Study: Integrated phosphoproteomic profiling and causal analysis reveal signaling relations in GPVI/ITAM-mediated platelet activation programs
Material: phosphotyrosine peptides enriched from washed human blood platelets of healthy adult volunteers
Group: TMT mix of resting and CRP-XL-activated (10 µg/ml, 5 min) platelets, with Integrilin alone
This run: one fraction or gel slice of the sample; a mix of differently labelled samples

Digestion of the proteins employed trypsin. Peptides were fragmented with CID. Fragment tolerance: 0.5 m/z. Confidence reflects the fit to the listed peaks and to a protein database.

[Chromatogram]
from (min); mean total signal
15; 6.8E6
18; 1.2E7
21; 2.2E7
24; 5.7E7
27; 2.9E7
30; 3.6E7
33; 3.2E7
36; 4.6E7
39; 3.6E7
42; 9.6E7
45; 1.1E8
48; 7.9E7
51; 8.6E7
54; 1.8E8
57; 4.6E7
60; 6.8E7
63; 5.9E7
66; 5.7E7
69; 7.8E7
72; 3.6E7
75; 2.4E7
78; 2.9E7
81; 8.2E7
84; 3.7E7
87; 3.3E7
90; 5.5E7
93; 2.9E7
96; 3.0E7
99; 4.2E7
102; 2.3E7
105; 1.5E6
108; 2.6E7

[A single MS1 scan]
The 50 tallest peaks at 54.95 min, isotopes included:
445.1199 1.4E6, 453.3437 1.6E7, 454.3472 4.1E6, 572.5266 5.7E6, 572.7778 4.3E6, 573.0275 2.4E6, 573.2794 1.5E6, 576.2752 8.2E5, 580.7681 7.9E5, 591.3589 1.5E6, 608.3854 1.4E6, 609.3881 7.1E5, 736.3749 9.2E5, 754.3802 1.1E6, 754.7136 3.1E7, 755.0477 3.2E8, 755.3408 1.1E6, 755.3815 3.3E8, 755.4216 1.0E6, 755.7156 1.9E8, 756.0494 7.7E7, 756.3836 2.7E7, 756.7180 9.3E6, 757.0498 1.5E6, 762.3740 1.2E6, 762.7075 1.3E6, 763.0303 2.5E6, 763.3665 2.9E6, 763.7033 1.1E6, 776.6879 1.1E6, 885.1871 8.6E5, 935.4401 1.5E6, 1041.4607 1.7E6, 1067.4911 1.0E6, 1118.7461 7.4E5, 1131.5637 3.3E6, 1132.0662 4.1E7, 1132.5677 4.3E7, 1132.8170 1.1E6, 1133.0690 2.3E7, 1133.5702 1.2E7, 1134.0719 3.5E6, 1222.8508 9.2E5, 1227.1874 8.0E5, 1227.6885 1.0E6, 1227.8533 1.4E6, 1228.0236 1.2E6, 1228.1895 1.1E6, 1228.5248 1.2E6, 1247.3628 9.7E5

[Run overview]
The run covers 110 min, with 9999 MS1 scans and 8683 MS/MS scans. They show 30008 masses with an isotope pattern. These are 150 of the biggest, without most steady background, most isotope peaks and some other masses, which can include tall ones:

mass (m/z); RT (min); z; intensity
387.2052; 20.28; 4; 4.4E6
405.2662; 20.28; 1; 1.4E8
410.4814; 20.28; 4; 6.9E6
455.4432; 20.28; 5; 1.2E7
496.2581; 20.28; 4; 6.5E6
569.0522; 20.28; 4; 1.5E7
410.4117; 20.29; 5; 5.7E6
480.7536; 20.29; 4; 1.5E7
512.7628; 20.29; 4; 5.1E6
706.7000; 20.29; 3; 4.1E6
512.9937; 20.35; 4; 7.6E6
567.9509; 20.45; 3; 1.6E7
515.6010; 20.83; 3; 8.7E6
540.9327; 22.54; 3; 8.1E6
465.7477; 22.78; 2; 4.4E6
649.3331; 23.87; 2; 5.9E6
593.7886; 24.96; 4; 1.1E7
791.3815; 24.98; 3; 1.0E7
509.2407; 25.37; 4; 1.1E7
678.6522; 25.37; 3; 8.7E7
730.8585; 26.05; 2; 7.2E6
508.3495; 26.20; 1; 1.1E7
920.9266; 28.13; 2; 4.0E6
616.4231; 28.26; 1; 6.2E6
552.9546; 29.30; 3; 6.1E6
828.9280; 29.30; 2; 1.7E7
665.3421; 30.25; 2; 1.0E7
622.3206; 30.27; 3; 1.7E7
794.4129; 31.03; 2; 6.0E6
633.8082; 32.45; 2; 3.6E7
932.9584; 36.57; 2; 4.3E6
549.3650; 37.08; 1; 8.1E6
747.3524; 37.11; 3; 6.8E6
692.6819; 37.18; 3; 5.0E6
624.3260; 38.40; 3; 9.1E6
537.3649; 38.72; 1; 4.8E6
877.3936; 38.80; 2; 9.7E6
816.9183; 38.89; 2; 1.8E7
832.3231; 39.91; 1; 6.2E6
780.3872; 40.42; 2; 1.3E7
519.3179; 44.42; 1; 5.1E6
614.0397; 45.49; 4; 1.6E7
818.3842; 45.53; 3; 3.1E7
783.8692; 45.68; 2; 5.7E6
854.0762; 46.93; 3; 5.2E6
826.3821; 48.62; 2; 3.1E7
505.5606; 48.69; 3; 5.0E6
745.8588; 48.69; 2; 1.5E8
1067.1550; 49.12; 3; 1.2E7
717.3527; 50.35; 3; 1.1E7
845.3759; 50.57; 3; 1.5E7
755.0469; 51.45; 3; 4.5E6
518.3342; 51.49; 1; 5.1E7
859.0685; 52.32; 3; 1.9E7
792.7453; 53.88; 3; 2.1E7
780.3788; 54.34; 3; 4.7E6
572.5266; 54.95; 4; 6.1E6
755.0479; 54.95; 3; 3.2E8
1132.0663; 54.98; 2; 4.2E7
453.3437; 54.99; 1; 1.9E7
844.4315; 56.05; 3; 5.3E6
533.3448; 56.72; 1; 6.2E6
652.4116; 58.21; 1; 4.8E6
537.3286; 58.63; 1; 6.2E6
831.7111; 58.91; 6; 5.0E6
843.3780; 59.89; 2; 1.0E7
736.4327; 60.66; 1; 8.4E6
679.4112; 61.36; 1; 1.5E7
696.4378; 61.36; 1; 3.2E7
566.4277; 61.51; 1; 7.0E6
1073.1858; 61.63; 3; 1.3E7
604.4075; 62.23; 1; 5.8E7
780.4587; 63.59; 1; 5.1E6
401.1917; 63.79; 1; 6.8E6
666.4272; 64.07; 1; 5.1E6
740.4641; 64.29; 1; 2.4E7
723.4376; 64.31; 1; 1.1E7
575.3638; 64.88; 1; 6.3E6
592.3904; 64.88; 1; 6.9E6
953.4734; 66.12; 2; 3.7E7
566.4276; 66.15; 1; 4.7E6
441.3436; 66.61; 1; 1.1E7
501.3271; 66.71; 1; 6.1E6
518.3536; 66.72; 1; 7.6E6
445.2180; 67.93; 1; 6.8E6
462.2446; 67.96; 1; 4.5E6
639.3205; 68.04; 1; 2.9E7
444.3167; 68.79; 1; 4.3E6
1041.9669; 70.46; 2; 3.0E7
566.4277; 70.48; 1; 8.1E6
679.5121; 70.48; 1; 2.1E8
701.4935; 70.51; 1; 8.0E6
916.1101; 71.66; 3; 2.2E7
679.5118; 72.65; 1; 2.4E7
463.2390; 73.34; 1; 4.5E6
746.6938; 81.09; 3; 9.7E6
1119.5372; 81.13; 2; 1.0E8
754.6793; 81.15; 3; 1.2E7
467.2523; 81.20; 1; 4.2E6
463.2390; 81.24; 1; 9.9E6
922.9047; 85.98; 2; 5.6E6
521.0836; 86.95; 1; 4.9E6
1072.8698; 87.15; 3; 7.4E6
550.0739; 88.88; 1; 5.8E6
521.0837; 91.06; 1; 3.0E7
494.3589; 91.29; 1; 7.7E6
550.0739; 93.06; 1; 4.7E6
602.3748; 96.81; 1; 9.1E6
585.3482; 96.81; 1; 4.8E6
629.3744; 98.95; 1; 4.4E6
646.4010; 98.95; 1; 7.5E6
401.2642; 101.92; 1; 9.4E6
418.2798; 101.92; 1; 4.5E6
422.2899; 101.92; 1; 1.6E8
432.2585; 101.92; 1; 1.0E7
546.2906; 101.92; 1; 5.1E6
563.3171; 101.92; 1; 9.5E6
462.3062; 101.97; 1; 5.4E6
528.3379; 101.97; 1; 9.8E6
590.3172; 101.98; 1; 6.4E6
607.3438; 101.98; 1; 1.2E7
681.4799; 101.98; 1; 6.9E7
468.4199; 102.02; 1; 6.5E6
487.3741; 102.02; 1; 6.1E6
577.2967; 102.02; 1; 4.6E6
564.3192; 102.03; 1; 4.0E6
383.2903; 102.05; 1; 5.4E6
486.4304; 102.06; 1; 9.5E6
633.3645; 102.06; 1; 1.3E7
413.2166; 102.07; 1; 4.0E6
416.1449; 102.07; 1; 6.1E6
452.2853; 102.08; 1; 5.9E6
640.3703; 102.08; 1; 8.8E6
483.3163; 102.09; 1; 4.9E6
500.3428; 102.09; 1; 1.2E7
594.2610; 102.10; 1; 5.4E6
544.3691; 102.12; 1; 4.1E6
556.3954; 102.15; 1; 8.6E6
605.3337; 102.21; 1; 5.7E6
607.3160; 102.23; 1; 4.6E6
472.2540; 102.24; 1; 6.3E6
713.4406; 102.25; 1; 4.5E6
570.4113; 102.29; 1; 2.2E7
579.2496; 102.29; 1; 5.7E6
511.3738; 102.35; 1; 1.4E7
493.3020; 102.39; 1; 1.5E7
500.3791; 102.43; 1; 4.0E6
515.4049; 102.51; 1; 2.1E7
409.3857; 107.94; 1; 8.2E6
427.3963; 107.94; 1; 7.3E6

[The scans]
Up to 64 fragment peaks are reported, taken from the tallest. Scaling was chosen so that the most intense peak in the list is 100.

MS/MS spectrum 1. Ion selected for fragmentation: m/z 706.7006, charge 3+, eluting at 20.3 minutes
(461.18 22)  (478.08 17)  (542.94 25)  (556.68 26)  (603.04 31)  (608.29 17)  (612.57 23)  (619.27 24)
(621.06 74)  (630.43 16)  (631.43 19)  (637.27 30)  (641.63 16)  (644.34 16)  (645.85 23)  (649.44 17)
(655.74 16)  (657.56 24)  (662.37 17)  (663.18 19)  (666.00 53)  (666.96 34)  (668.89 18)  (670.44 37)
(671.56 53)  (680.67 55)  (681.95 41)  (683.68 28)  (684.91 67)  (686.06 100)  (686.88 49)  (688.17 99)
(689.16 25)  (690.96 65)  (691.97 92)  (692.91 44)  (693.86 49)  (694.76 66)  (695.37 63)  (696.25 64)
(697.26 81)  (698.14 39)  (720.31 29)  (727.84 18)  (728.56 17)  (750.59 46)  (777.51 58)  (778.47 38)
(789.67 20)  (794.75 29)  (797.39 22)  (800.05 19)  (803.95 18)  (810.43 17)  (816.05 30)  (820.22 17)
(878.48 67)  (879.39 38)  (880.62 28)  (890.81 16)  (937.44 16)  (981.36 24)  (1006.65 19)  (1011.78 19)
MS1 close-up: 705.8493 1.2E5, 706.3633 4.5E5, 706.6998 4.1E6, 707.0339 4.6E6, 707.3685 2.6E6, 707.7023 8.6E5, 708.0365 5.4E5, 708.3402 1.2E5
Top candidate: [+229.1629]-RGAPAGAGSGTQTGTGTGTGAR
Certainty: 99%
Protein: Tyrosine-protein phosphatase non-receptor type 18 (PTPN18, Q99952)
Labelled peaks:
461.18,y5
478.08,b9^2
619.27,y7
621.06,b12^2
671.56,b13^2
720.31,y8
750.59,b15^2
777.51,y9
778.47,y9 iso1
810.43,b7
878.48,y10
879.39,y10 iso1
1006.65,y11
1011.78,b10

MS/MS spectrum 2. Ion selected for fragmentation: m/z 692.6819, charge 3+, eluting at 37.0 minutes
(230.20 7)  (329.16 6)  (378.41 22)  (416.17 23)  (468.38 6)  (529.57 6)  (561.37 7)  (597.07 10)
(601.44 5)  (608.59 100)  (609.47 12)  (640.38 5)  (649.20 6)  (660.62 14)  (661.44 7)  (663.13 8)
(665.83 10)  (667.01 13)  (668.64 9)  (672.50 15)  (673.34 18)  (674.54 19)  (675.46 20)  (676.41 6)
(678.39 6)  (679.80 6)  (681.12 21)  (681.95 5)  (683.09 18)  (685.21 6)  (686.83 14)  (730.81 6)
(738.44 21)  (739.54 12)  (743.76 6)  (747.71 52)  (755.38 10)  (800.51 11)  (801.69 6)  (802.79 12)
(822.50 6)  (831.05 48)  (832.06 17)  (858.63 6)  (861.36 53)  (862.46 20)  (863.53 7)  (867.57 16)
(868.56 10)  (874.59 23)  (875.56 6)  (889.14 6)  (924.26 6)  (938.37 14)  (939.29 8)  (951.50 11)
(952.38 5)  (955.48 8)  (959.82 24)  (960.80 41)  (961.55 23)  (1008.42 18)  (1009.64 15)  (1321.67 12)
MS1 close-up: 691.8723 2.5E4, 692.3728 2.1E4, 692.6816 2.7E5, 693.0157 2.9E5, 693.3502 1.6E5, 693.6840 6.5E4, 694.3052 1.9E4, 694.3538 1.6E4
Top candidate: [+229.1629]-ADSGEGDFLAEGGGVRGPR
Certainty: 90%
Protein: Fibrinogen alpha chain (FGA, P02671)
Labelled peaks:
329.16,y3
378.41,y8^2
416.17,b2
468.38,y4-NH3
561.37,b9^2
597.07,b10^2
608.59,y12^2
665.83,y13^2
686.83,p-H2O^3
755.38,y8
831.05,y17^2
861.36,b7
862.46,b7 iso1
874.59,b16^2
951.50,b18^2
955.48,y10
1008.42,b8
1321.67,b11

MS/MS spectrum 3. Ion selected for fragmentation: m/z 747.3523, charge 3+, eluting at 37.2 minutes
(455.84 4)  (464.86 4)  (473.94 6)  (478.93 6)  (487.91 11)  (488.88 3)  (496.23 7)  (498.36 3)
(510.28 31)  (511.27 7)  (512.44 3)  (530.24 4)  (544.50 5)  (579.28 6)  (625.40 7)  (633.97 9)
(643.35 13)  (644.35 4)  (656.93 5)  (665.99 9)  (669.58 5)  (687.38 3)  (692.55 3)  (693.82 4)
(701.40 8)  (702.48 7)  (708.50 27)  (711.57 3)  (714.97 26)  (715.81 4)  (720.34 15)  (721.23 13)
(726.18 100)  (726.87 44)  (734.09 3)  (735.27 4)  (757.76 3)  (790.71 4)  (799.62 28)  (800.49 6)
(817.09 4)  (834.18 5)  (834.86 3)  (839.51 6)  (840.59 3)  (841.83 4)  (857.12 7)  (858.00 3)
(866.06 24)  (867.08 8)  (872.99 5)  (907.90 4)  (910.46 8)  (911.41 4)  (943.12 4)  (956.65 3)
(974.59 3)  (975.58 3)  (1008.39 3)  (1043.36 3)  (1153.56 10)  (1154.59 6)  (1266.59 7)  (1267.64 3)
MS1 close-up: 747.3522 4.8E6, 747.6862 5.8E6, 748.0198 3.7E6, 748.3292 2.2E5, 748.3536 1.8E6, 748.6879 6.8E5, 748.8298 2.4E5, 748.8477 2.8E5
Top candidate: [+229.1629]-HEM[+15.9949]PPHIY[+79.9663]AITDTAYR
Certainty: 99%
Protein: Myosin-9 (MYH9, P35579)
Labelled peaks:
455.84,y8^2
487.91,b6^2
496.23,b2
510.28,y4
511.27,y4 iso1
633.97,y10^2
643.35,b3
644.35,b3 iso1
665.99,b8^2
701.40,b9^2
708.50,y6-H2O
726.18,y6
799.62,y13^2 or b11-H2O^2
839.51,y7
840.59,y7 iso1
866.06,b12^2
872.99,y14^2
910.46,y8
911.41,y8 iso1
974.59,b6
1153.56,y9
1154.59,y9 iso1
1266.59,y10
1267.64,y10 iso1

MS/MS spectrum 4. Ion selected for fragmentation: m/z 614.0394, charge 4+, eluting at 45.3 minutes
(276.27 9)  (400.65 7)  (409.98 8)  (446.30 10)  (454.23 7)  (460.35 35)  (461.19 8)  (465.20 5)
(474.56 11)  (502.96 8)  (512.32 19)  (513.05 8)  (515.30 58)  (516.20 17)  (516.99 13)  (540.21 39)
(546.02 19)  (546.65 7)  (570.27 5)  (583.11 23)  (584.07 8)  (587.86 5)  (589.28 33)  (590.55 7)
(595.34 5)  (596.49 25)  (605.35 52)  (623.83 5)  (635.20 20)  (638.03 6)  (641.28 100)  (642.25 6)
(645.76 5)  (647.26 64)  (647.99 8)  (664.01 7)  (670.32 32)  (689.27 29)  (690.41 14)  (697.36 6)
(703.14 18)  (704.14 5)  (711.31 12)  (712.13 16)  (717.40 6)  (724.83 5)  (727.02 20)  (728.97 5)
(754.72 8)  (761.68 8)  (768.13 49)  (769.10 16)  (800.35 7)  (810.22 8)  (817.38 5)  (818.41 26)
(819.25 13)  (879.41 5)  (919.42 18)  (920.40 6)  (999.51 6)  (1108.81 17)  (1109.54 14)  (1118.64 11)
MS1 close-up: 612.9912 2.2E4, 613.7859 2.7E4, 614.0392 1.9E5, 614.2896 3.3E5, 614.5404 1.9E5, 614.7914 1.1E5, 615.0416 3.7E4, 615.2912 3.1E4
Top candidate: [+229.1629]-VADPDHDHTGFLTEY[+79.9663]VATR
Certainty: 99%
Protein: Mitogen-activated protein kinase 1 (MAPK1, P28482)
Labelled peaks:
276.27,y2
446.30,y4
460.35,y7^2
474.56,b11^3
512.32,b12^3
515.30,b3
516.20,b3 iso1
546.02,b13^3
589.28,b14^3
638.03,b10^2
647.26,y16^3
670.32,b15^3
689.27,y5
690.41,y5 iso1
711.31,b11^2
727.02,b17^3
728.97,y12-H2O^2
768.13,b12^2
800.35,y6-H2O
818.41,y6 or b13^2
919.42,y7
920.40,y7 iso1

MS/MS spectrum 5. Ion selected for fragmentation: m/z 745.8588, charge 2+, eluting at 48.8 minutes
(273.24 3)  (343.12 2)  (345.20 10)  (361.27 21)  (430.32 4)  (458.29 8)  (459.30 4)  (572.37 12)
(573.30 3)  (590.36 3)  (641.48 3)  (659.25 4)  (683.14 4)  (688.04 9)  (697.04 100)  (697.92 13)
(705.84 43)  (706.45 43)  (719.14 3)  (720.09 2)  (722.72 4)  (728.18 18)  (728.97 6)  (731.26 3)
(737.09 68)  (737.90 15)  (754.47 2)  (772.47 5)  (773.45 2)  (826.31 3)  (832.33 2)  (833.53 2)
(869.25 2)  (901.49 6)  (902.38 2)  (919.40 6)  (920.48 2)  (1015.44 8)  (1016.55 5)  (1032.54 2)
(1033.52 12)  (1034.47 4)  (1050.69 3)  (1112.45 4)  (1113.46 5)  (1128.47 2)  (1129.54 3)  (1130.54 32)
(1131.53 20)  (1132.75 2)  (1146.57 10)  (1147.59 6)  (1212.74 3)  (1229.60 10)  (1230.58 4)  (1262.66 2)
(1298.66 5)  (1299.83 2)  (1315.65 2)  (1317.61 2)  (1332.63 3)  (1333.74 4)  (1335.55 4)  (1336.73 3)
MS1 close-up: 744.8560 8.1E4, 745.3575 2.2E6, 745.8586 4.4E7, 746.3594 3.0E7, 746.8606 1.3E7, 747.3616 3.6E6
Top candidate: [+229.1629]-DINSLY[+79.9663]DVSR
Certainty: 99%
Protein: 1-phosphatidylinositol 4,5-bisphosphate phosphodiesterase gamma-2 (PLCG2, P16885)
Labelled peaks:
345.20,b1
361.27,y3
430.32,a2
572.37,b3
573.30,b3 iso1
641.48,b4-H2O
659.25,b4
737.09,p-H2O^2
754.47,b5-H2O
772.47,b5
773.45,b5 iso1
832.33,y6
901.49,y7-H2O
919.40,y7
920.48,y7 iso1
1015.44,b6 or y8-H2O
1033.52,y8
1034.47,y8 iso1
1112.45,b7-H2O
1113.46,b7-NH3
1128.47,y9-H2O
1129.54,y9-NH3
1130.54,b7
1131.53,b7 iso1
1146.57,y9
1147.59,y9 iso1
1229.60,b8
1230.58,b8 iso1
1298.66,b9-H2O
1299.83,b9-H2O iso1

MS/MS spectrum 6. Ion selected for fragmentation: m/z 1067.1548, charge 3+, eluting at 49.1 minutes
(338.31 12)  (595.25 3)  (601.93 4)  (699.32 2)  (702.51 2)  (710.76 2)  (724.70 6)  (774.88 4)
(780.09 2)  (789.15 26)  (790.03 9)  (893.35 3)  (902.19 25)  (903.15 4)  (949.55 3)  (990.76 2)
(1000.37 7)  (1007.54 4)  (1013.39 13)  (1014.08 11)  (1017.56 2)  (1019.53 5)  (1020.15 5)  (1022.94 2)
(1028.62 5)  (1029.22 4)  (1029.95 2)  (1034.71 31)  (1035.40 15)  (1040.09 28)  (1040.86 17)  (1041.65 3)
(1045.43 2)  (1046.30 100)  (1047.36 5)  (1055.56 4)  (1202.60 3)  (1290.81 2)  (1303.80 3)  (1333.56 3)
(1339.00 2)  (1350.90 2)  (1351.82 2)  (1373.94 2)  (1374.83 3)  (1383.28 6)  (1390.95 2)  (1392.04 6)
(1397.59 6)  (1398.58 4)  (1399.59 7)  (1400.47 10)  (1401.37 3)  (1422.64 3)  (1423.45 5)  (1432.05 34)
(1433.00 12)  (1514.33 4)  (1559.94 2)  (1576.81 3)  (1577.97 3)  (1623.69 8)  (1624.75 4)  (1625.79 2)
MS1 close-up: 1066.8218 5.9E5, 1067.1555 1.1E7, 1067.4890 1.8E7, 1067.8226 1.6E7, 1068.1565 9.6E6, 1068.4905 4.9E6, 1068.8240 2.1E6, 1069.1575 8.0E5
Top candidate: [+229.1629]-AELSYRGPVSGTEPEPVY[+79.9663]SM[+15.9949]EAADYR
Certainty: 85%
Runners-up: another sequence or form, probability 15%
Protein: Src substrate cortactin (CTTN, Q14247)
Labelled peaks:
338.31,y2
595.25,y5
699.32,y11^2
789.15,b13^2
902.19,b15^2
949.55,b6
1000.37,b17^2
1040.09,y18-H2O^2
1202.60,b9
1397.59,y11
1398.58,y11 iso1
1432.05,b24^2
1576.81,b13
1623.69,y13
1624.75,y13 iso1

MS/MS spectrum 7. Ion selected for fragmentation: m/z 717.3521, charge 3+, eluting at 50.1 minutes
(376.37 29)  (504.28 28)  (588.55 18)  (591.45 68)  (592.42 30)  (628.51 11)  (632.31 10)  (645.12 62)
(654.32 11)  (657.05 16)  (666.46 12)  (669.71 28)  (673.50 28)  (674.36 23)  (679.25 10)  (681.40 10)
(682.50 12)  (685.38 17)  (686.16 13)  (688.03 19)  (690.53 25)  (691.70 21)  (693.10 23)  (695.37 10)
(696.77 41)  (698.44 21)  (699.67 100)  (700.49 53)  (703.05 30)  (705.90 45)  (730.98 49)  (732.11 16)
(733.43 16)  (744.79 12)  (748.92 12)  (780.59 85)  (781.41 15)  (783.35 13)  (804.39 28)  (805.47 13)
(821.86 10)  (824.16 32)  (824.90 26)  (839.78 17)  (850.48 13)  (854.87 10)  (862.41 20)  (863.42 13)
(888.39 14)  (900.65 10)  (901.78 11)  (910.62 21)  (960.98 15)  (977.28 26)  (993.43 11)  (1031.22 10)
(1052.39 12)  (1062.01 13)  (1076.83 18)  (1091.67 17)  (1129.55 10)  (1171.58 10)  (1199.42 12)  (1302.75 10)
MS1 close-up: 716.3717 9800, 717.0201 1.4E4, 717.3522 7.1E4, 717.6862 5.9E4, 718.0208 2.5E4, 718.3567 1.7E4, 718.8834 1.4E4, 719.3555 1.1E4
Top candidate: [+229.1629]-SGDSEVY[+79.9663]QLGDVSQK[+229.1629]
Certainty: 90%
Protein: Single-stranded DNA-binding protein, mitochondrial (SSBP1, Q04837)
Labelled peaks:
376.37,y1
504.28,y2
588.55,b8^2
591.45,y3
592.42,y3 iso1
645.12,b9^2
673.50,b10^2 or y4-NH3
690.53,y4
730.98,b11^2
780.59,b12^2
804.39,b6
824.16,b13^2
862.41,y6
863.42,y6 iso1

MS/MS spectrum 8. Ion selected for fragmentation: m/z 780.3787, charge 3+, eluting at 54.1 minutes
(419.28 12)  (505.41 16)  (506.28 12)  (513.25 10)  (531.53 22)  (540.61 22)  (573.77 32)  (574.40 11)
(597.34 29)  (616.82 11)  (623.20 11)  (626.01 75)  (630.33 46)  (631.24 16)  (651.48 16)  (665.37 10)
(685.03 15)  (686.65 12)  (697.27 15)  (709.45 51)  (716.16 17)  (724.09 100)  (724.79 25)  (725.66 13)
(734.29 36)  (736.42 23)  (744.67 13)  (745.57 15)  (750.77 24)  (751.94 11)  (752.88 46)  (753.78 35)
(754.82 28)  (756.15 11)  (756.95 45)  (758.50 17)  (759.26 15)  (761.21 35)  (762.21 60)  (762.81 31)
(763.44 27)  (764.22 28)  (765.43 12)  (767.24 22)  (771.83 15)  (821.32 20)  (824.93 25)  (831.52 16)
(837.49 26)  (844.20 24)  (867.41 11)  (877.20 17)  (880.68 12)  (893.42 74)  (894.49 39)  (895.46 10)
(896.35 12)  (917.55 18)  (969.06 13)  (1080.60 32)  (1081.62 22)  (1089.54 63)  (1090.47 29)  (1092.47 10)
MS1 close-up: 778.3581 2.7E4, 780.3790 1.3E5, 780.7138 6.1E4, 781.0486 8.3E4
Top candidate: [+229.1629]-SDSASSEPVGIY[+79.9663]QGFEK[+229.1629]
Certainty: 99%
Protein: Protein kinase C delta type (PRKCD, Q05655)
Labelled peaks:
419.28,y5^2
505.41,y2
573.77,b10^2
597.34,y7^2
626.01,y8^2
630.33,b11^2
709.45,y4
724.09,y10^2
736.42,a6
837.49,y5
893.42,b7
894.49,b7 iso1
1080.60,y6
1081.62,y6 iso1
1089.54,b9
1090.47,b9 iso1

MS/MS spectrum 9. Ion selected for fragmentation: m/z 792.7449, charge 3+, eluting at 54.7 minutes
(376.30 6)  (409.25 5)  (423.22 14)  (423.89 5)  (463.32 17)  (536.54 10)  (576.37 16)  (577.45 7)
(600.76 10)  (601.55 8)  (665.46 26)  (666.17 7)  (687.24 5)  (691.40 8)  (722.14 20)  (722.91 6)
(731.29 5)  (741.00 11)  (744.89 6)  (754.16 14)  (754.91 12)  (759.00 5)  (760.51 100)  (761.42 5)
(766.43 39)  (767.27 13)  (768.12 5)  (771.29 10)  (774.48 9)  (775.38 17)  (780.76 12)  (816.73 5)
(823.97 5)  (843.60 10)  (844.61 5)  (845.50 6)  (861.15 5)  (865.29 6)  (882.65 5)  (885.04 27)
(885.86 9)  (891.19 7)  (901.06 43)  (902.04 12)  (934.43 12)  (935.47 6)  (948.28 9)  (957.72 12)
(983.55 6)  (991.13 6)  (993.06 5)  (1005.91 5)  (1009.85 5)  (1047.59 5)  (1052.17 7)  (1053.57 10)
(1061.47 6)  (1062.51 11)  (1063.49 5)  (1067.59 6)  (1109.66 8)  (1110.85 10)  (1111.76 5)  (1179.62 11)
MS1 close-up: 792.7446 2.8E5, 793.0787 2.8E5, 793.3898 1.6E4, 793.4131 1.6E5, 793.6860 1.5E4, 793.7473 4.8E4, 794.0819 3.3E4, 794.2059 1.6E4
Top candidate: [+229.1629]-EK[+229.1629]EPEEELY[+79.9663]DLSK[+229.1629]
Certainty: 99%
Protein: Fermitin family homolog 3 (FERMT3, Q86UX7)
Labelled peaks:
376.30,y1
423.22,b3^2
463.32,y2
536.54,b5^2
576.37,y3
577.45,y3 iso1
600.76,b6^2
665.46,b7^2
691.40,y4
722.14,b8^2
766.43,y10^2
843.60,b9^2
845.50,b3
901.06,b10^2
934.43,y5
935.47,y5 iso1
957.72,b11^2
1047.59,y6
1053.57,b5-H2O

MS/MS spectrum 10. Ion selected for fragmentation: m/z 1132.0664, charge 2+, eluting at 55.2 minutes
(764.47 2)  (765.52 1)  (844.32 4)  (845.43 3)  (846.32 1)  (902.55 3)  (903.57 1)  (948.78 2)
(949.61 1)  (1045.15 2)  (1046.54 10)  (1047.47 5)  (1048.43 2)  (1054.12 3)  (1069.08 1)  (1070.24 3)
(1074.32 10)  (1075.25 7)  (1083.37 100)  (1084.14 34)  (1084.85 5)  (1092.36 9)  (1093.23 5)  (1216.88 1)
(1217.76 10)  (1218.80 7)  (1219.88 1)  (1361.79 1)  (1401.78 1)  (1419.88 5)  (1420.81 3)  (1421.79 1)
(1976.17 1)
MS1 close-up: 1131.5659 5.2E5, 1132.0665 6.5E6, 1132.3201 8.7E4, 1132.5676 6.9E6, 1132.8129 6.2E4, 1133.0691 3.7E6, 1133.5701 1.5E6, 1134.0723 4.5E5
Top candidate: [+229.1629]-GK[+229.1629]EESLDSDLY[+79.9663]AELR
Certainty: 85%
Runners-up: [+229.1629]-GK[+229.1629]EESLDS[+79.9663]DLYAELR, probability 5%
Positional isomers that this scan does not fully resolve.
Protein: Platelet basic protein (PPBP, P02775)
Labelled peaks (top candidate):
844.32,y6
902.55,b4
903.57,b4 iso1
1045.15,b14^2
1046.54,y8
1047.47,y8 iso1
1084.85,b6-H2O
1217.76,b7
1218.80,b7 iso1
1401.78,b9-H2O
1419.88,b9
1420.81,b9 iso1

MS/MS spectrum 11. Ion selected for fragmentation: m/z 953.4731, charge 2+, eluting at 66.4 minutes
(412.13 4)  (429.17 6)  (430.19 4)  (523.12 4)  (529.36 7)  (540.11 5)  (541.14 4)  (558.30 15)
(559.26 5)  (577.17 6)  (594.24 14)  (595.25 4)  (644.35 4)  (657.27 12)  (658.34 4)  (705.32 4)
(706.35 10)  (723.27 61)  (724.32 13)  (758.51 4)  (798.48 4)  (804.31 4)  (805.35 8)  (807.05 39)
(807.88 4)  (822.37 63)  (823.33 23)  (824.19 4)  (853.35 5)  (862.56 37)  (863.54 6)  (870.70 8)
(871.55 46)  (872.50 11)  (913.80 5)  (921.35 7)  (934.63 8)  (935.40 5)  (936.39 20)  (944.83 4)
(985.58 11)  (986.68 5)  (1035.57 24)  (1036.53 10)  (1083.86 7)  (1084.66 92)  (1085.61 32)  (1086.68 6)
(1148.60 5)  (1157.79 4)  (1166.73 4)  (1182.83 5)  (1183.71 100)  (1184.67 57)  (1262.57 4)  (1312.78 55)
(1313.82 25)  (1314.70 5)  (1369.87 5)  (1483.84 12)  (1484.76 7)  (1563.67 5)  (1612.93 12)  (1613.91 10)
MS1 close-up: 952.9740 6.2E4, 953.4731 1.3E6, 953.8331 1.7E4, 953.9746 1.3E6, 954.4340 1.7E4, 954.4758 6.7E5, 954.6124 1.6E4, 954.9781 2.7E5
Top candidate: [+229.1629]-LGEDNINVVEGNEQF
Certainty: 99%
Protein: Serine protease 1 (PRSS1, P00760, Bos taurus), a common contaminant
Labelled peaks:
529.36,b3
594.24,y5
595.25,y5 iso1
644.35,b4
705.32,y6-H2O
706.35,y6-NH3
723.27,y6
724.32,y6 iso1
758.51,b5
805.35,y7-NH3
822.37,y7
823.33,y7 iso1
871.55,b6
872.50,b6 iso1
921.35,y8
985.58,b7
986.68,b7 iso1
1035.57,y9
1036.53,y9 iso1
1084.66,b8
1085.61,b8 iso1
1148.60,y10
1166.73,b9-NH3
1183.71,b9
1184.67,b9 iso1
1262.57,y11
1312.78,b10
1313.82,b10 iso1
1369.87,b11
1483.84,b12
1484.76,b12 iso1
1563.67,y14
1612.93,b13
1613.91,b13 iso1

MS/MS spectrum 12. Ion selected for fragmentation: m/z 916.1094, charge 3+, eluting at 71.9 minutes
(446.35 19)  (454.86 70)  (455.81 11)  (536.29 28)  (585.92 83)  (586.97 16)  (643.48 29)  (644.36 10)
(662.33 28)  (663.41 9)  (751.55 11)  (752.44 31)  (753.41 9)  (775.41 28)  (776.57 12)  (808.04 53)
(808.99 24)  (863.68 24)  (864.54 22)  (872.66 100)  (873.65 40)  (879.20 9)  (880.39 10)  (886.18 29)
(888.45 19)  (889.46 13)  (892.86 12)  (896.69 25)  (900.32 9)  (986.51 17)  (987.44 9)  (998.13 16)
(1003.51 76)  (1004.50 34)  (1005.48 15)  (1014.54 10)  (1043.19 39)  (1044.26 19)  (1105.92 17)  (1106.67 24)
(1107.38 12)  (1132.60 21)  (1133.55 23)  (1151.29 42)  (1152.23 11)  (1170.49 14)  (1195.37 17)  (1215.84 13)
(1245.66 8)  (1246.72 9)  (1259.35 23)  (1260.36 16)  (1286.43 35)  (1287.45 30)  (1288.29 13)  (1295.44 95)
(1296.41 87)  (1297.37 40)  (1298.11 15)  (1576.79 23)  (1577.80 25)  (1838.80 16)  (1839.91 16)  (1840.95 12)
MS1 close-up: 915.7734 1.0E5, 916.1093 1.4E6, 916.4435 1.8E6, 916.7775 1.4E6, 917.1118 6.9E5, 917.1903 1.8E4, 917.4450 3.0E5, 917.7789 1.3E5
Top candidate: [+229.1629]-SESELIDELSEDFDRSEC[+57.0215]K[+229.1629]
Certainty: 99%
Protein: Calpastatin (CAST, P20810)
Labelled peaks:
446.35,b2
454.86,y5^2
536.29,y2
585.92,y7^2
643.48,y8^2
662.33,b4
663.41,b4 iso1
751.55,y10^2
752.44,y4
753.41,y4 iso1
775.41,b5
776.57,b5 iso1
808.04,y11^2
872.66,y12^2
888.45,b6
889.46,b6 iso1
986.51,y14^2
998.13,b15^2
1003.51,b7
1004.50,b7 iso1
1043.19,y15^2
1105.92,b17^2
1107.38,y16^2
1132.60,b8
1151.29,y17^2
1170.49,y7
1215.84,y18^2
1245.66,b9
1576.79,b12
1577.80,b12 iso1
1838.80,b14
1839.91,b14 iso1

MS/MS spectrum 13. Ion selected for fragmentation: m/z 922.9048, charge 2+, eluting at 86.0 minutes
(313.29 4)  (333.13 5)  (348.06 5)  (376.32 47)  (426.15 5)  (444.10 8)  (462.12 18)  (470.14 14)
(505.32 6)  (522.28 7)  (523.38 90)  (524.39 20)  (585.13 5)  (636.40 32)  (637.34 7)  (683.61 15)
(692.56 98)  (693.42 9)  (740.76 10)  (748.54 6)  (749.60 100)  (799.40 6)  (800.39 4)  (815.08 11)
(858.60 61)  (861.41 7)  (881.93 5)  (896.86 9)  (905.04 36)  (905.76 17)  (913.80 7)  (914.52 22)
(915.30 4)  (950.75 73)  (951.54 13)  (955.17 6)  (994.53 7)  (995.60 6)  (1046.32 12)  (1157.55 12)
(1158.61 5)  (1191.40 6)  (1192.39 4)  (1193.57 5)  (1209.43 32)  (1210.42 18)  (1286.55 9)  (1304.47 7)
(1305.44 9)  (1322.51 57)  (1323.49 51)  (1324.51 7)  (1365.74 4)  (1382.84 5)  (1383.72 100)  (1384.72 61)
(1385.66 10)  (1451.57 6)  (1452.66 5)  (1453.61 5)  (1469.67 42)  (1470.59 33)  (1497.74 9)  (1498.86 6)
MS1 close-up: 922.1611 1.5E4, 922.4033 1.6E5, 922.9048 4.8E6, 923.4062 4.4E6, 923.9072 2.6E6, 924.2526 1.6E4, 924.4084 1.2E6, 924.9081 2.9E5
Top candidate: [+42.0106]-SSMNPEY[+79.9663]DYLFK[+229.1629]
Certainty: 99%
Protein: Ras-related protein Rab-1A (RAB1A, P62820)
Labelled peaks:
348.06,b3
376.32,y1
444.10,b4-H2O
462.12,b4
505.32,y2-H2O
523.38,y2
524.39,y2 iso1
636.40,y3
637.34,y3 iso1
683.61,y8-H2O^2
692.56,y8^2
749.60,y9^2
799.40,y4
815.08,y10^2
858.60,y11^2
914.52,y5
1046.32,b8
1157.55,y6
1158.61,y6 iso1
1191.40,b9-H2O
1209.43,b9
1210.42,b9 iso1
1286.55,y7
1304.47,b10-H2O
1305.44,b10-NH3
1322.51,b10
1323.49,b10 iso1
1365.74,y8-H2O
1383.72,y8
1384.72,y8 iso1
1451.57,b11-H2O
1469.67,b11
1470.59,b11 iso1
1497.74,y9
1498.86,y9 iso1

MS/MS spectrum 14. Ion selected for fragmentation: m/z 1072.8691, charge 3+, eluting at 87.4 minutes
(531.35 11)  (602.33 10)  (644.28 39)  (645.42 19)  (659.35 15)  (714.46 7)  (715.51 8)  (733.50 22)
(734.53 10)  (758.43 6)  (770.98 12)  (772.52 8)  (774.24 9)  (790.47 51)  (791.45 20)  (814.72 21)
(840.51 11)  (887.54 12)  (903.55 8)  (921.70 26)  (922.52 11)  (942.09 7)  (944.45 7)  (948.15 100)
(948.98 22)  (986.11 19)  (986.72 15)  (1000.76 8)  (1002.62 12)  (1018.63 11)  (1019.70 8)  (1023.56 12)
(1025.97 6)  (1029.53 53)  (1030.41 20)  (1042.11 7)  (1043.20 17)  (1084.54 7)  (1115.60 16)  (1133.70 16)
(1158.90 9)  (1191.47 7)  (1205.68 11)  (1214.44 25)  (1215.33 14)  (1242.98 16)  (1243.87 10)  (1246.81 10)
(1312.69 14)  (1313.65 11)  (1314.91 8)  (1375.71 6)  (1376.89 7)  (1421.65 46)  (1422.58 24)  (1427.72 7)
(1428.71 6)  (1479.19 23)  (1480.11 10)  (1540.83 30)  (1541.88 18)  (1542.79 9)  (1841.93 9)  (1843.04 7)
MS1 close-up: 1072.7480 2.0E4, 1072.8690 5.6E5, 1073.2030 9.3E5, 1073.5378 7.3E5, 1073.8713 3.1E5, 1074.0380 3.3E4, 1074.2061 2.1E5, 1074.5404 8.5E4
Top candidate: [+229.1629]-DGELPVEDDIDLSDVELDDLGK[+229.1629]DEL
Certainty: 99%
Protein: Protein disulfide-isomerase A6 (PDIA6, Q15084)
Labelled peaks:
531.35,b3
644.28,b4
645.42,b4 iso1
714.46,b11^2
715.51,y4-H2O
733.50,y4
734.53,y4 iso1
770.98,b12^2
772.52,y5-H2O
790.47,y5
791.45,y5 iso1
814.72,b13^2
840.51,b6
903.55,y6
921.70,b15^2
986.11,b16^2
1018.63,y7
1019.70,y7 iso1
1084.54,b8
1115.60,y8-H2O or y18-H2O^2
1133.70,y8
1214.44,b20^2
1242.98,b21^2
1246.81,y9
1312.69,b10
1313.65,b10 iso1
1375.71,y10
1376.89,y10 iso1
1421.65,b22^2
1427.72,b11
1428.71,b11 iso1
1479.19,b23^2
1540.83,b12
1541.88,b12 iso1
1841.93,b15
1843.04,b15 iso1

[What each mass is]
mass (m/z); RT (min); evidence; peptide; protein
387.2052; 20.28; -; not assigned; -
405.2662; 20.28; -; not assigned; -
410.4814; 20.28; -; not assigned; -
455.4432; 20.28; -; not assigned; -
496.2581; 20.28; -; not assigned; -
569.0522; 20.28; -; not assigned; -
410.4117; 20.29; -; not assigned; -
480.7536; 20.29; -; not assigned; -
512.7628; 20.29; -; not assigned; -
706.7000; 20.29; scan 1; [+229.1629]-RGAPAGAGSGTQTGTGTGTGAR; PTPN18
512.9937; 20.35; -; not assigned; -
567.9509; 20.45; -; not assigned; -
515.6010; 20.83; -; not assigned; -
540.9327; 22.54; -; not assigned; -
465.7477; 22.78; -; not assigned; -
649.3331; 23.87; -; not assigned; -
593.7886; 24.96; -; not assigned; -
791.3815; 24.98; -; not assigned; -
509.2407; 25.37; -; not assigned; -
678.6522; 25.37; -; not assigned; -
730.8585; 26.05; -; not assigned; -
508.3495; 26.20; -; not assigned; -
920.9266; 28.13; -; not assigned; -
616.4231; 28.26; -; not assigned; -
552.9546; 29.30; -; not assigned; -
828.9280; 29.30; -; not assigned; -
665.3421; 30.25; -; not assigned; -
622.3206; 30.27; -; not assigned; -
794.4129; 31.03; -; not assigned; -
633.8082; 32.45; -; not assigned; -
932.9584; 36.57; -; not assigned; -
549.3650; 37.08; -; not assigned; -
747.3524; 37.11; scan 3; [+229.1629]-HEM[+15.9949]PPHIY[+79.9663]AITDTAYR; MYH9
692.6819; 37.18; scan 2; [+229.1629]-ADSGEGDFLAEGGGVRGPR; FGA
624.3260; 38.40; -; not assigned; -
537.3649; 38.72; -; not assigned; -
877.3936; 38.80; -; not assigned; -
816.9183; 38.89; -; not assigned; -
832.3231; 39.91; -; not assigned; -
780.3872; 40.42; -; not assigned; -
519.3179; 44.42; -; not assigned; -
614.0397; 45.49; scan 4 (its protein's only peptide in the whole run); [+229.1629]-VADPDHDHTGFLTEY[+79.9663]VATR; MAPK1 (rests on one peptide)
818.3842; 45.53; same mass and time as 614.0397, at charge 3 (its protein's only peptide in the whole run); [+229.1629]-VADPDHDHTGFLTEY[+79.9663]VATR; MAPK1 (rests on one peptide)
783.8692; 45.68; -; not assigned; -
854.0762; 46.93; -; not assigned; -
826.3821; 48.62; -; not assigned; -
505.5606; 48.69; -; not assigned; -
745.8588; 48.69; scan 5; [+229.1629]-DINSLY[+79.9663]DVSR; PLCG2
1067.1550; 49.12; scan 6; [+229.1629]-AELSYRGPVSGTEPEPVY[+79.9663]SM[+15.9949]EAADYR; CTTN
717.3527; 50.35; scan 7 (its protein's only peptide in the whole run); [+229.1629]-SGDSEVY[+79.9663]QLGDVSQK[+229.1629]; SSBP1 (rests on one peptide)
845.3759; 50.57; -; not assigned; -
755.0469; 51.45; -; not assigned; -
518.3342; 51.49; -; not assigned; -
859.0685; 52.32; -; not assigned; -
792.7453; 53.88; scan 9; [+229.1629]-EK[+229.1629]EPEEELY[+79.9663]DLSK[+229.1629]; FERMT3
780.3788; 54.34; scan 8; [+229.1629]-SDSASSEPVGIY[+79.9663]QGFEK[+229.1629]; PRKCD
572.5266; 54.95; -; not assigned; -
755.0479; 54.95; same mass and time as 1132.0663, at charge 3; [+229.1629]-GK[+229.1629]EESLDSDLY[+79.9663]AELR (site uncertain); PPBP
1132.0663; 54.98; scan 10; [+229.1629]-GK[+229.1629]EESLDSDLY[+79.9663]AELR (site uncertain); PPBP
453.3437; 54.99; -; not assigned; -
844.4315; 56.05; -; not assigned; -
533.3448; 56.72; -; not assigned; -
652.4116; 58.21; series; probably a PEG-type polymer or detergent, in a series 44.026 Da apart in neutral mass; -
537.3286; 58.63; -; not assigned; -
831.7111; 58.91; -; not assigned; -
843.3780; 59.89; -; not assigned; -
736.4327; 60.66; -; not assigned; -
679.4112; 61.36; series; probably a PEG-type polymer or detergent, in a series 44.026 Da apart in neutral mass; -
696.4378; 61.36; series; probably a PEG-type polymer or detergent, in a series 44.026 Da apart in neutral mass; -
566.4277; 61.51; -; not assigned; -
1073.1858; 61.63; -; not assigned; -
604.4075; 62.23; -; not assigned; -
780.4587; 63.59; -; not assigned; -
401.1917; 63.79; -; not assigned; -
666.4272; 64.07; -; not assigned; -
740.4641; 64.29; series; probably a PEG-type polymer or detergent, in a series 44.026 Da apart in neutral mass; -
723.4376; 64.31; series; probably a PEG-type polymer or detergent, in a series 44.026 Da apart in neutral mass; -
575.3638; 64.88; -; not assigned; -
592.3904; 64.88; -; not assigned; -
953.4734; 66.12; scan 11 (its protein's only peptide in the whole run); [+229.1629]-LGEDNINVVEGNEQF; PRSS1 of Bos taurus, a contaminant (rests on one peptide)
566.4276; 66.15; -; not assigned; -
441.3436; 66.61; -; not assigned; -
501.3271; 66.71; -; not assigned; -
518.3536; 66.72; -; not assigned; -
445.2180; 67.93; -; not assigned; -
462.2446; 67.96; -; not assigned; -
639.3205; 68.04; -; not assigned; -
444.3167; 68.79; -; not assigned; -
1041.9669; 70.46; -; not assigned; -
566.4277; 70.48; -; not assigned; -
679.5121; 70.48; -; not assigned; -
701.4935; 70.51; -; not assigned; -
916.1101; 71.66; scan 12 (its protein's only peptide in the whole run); [+229.1629]-SESELIDELSEDFDRSEC[+57.0215]K[+229.1629]; CAST (rests on one peptide)
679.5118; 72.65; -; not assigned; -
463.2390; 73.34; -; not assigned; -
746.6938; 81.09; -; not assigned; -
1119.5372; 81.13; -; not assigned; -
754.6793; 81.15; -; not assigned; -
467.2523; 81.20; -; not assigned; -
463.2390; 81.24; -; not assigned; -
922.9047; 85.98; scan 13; [+42.0106]-SSMNPEY[+79.9663]DYLFK[+229.1629]; RAB1A
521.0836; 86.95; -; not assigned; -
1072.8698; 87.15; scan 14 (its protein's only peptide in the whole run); [+229.1629]-DGELPVEDDIDLSDVELDDLGK[+229.1629]DEL; PDIA6 (rests on one peptide)
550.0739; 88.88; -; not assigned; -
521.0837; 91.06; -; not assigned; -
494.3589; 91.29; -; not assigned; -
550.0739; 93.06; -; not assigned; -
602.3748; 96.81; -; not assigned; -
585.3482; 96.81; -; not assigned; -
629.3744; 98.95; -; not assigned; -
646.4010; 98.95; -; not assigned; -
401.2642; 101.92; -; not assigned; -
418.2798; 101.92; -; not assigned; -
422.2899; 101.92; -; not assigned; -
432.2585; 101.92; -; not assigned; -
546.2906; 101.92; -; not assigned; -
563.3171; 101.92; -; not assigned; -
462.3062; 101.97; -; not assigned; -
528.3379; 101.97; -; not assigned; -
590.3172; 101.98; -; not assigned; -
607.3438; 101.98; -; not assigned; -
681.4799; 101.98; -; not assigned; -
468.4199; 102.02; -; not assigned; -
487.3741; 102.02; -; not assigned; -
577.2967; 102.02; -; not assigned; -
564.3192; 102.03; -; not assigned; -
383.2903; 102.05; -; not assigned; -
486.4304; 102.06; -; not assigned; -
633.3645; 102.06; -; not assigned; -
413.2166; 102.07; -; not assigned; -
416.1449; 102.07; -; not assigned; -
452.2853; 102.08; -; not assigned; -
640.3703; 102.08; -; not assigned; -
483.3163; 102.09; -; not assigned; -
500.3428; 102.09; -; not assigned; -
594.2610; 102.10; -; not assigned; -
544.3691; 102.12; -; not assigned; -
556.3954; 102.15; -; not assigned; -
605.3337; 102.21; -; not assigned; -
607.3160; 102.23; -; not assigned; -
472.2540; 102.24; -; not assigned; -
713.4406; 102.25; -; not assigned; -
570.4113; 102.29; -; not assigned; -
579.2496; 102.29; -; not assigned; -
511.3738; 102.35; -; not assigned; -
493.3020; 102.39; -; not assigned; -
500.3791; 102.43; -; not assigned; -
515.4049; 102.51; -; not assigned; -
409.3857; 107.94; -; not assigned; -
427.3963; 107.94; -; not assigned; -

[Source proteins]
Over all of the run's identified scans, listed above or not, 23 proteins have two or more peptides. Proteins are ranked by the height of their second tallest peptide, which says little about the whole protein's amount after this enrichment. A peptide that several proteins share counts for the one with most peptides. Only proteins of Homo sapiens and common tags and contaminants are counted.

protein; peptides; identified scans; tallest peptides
1-phosphatidylinositol 4,5-bisphosphate phosphodiesterase gamma-2 (PLCG2, P16885); 2; 8; 1.5E8 2.5E6
Platelet basic protein (PPBP, P02775); 3; 27; 4.2E7 2.4E6 1.7E5
Myosin-9 (MYH9, P35579); 9; 10; 6.8E6 2.2E6 1.1E6
Ras-related protein Rab-1A (RAB1A, P62820); 2; 16; 5.6E6 1.6E6
Src substrate cortactin (CTTN, Q14247); 6; 15; 1.2E7 6.8E5 2.9E5
Tyrosine-protein phosphatase non-receptor type 18 (PTPN18, Q99952); 2; 3; 4.1E6 6.4E5
Fermitin family homolog 3 (FERMT3, Q86UX7); 3; 5; 2.1E7 5.5E5 1.6E5
Caveolae-associated protein 2 (CAVIN2, O95810); 4; 13; 1.2E6 5.0E5 0
Arf-GAP with Rho-GAP domain, ANK repeat and PH domain-containing protein 1 (ARAP1, Q96P48); 2; 6; 7.1E5 4.9E5
High affinity immunoglobulin epsilon receptor subunit gamma (FCER1G, P30273); 2; 2; 4.6E6 4.6E5
Actin, cytoplasmic 1 (ACTB, P60709); 4; 5; 9.5E7 4.5E5 1.6E5
Integrin alpha-IIb (ITGA2B, P08514); 2; 5; 3.1E5 2.4E5
Lipopolysaccharide-responsive and beige-like anchor protein (LRBA, P50851); 2; 2; 4.6E5 2.4E5
Tubulin alpha-1A chain (TUBA1A, Q71U36) (or a close relative); 2; 2; 3.4E5 2.3E5
Phosphoprotein associated with glycosphingolipid-enriched microdomains 1 (PAG1, Q9NWQ8); 3; 3; 3.1E5 2.0E5 0
Fibrinogen beta chain (FGB, P02675); 4; 4; 3.1E6 1.9E5 1.5E5
Fibrinogen alpha chain (FGA, P02671); 8; 9; 5.0E6 1.6E5 1.4E5
Ribonuclease inhibitor (RNH1, P13489); 2; 2; 1.6E5 1.4E5
Nucleosome assembly protein 1-like 1 (NAP1L1, P55209); 2; 2; 6.0E5 8.3E4
FH1/FH2 domain-containing protein 1 (FHOD1, Q9Y613); 2; 2; 2.7E6 8.1E4
Multimerin-1 (MMRN1, Q13201); 2; 2; 2.7E5 4.6E4
Protein kinase C delta type (PRKCD, Q05655); 2; 4; 4.7E6 0
Intersectin-2 (ITSN2, Q9NZM3); 2; 3; 2.1E6 0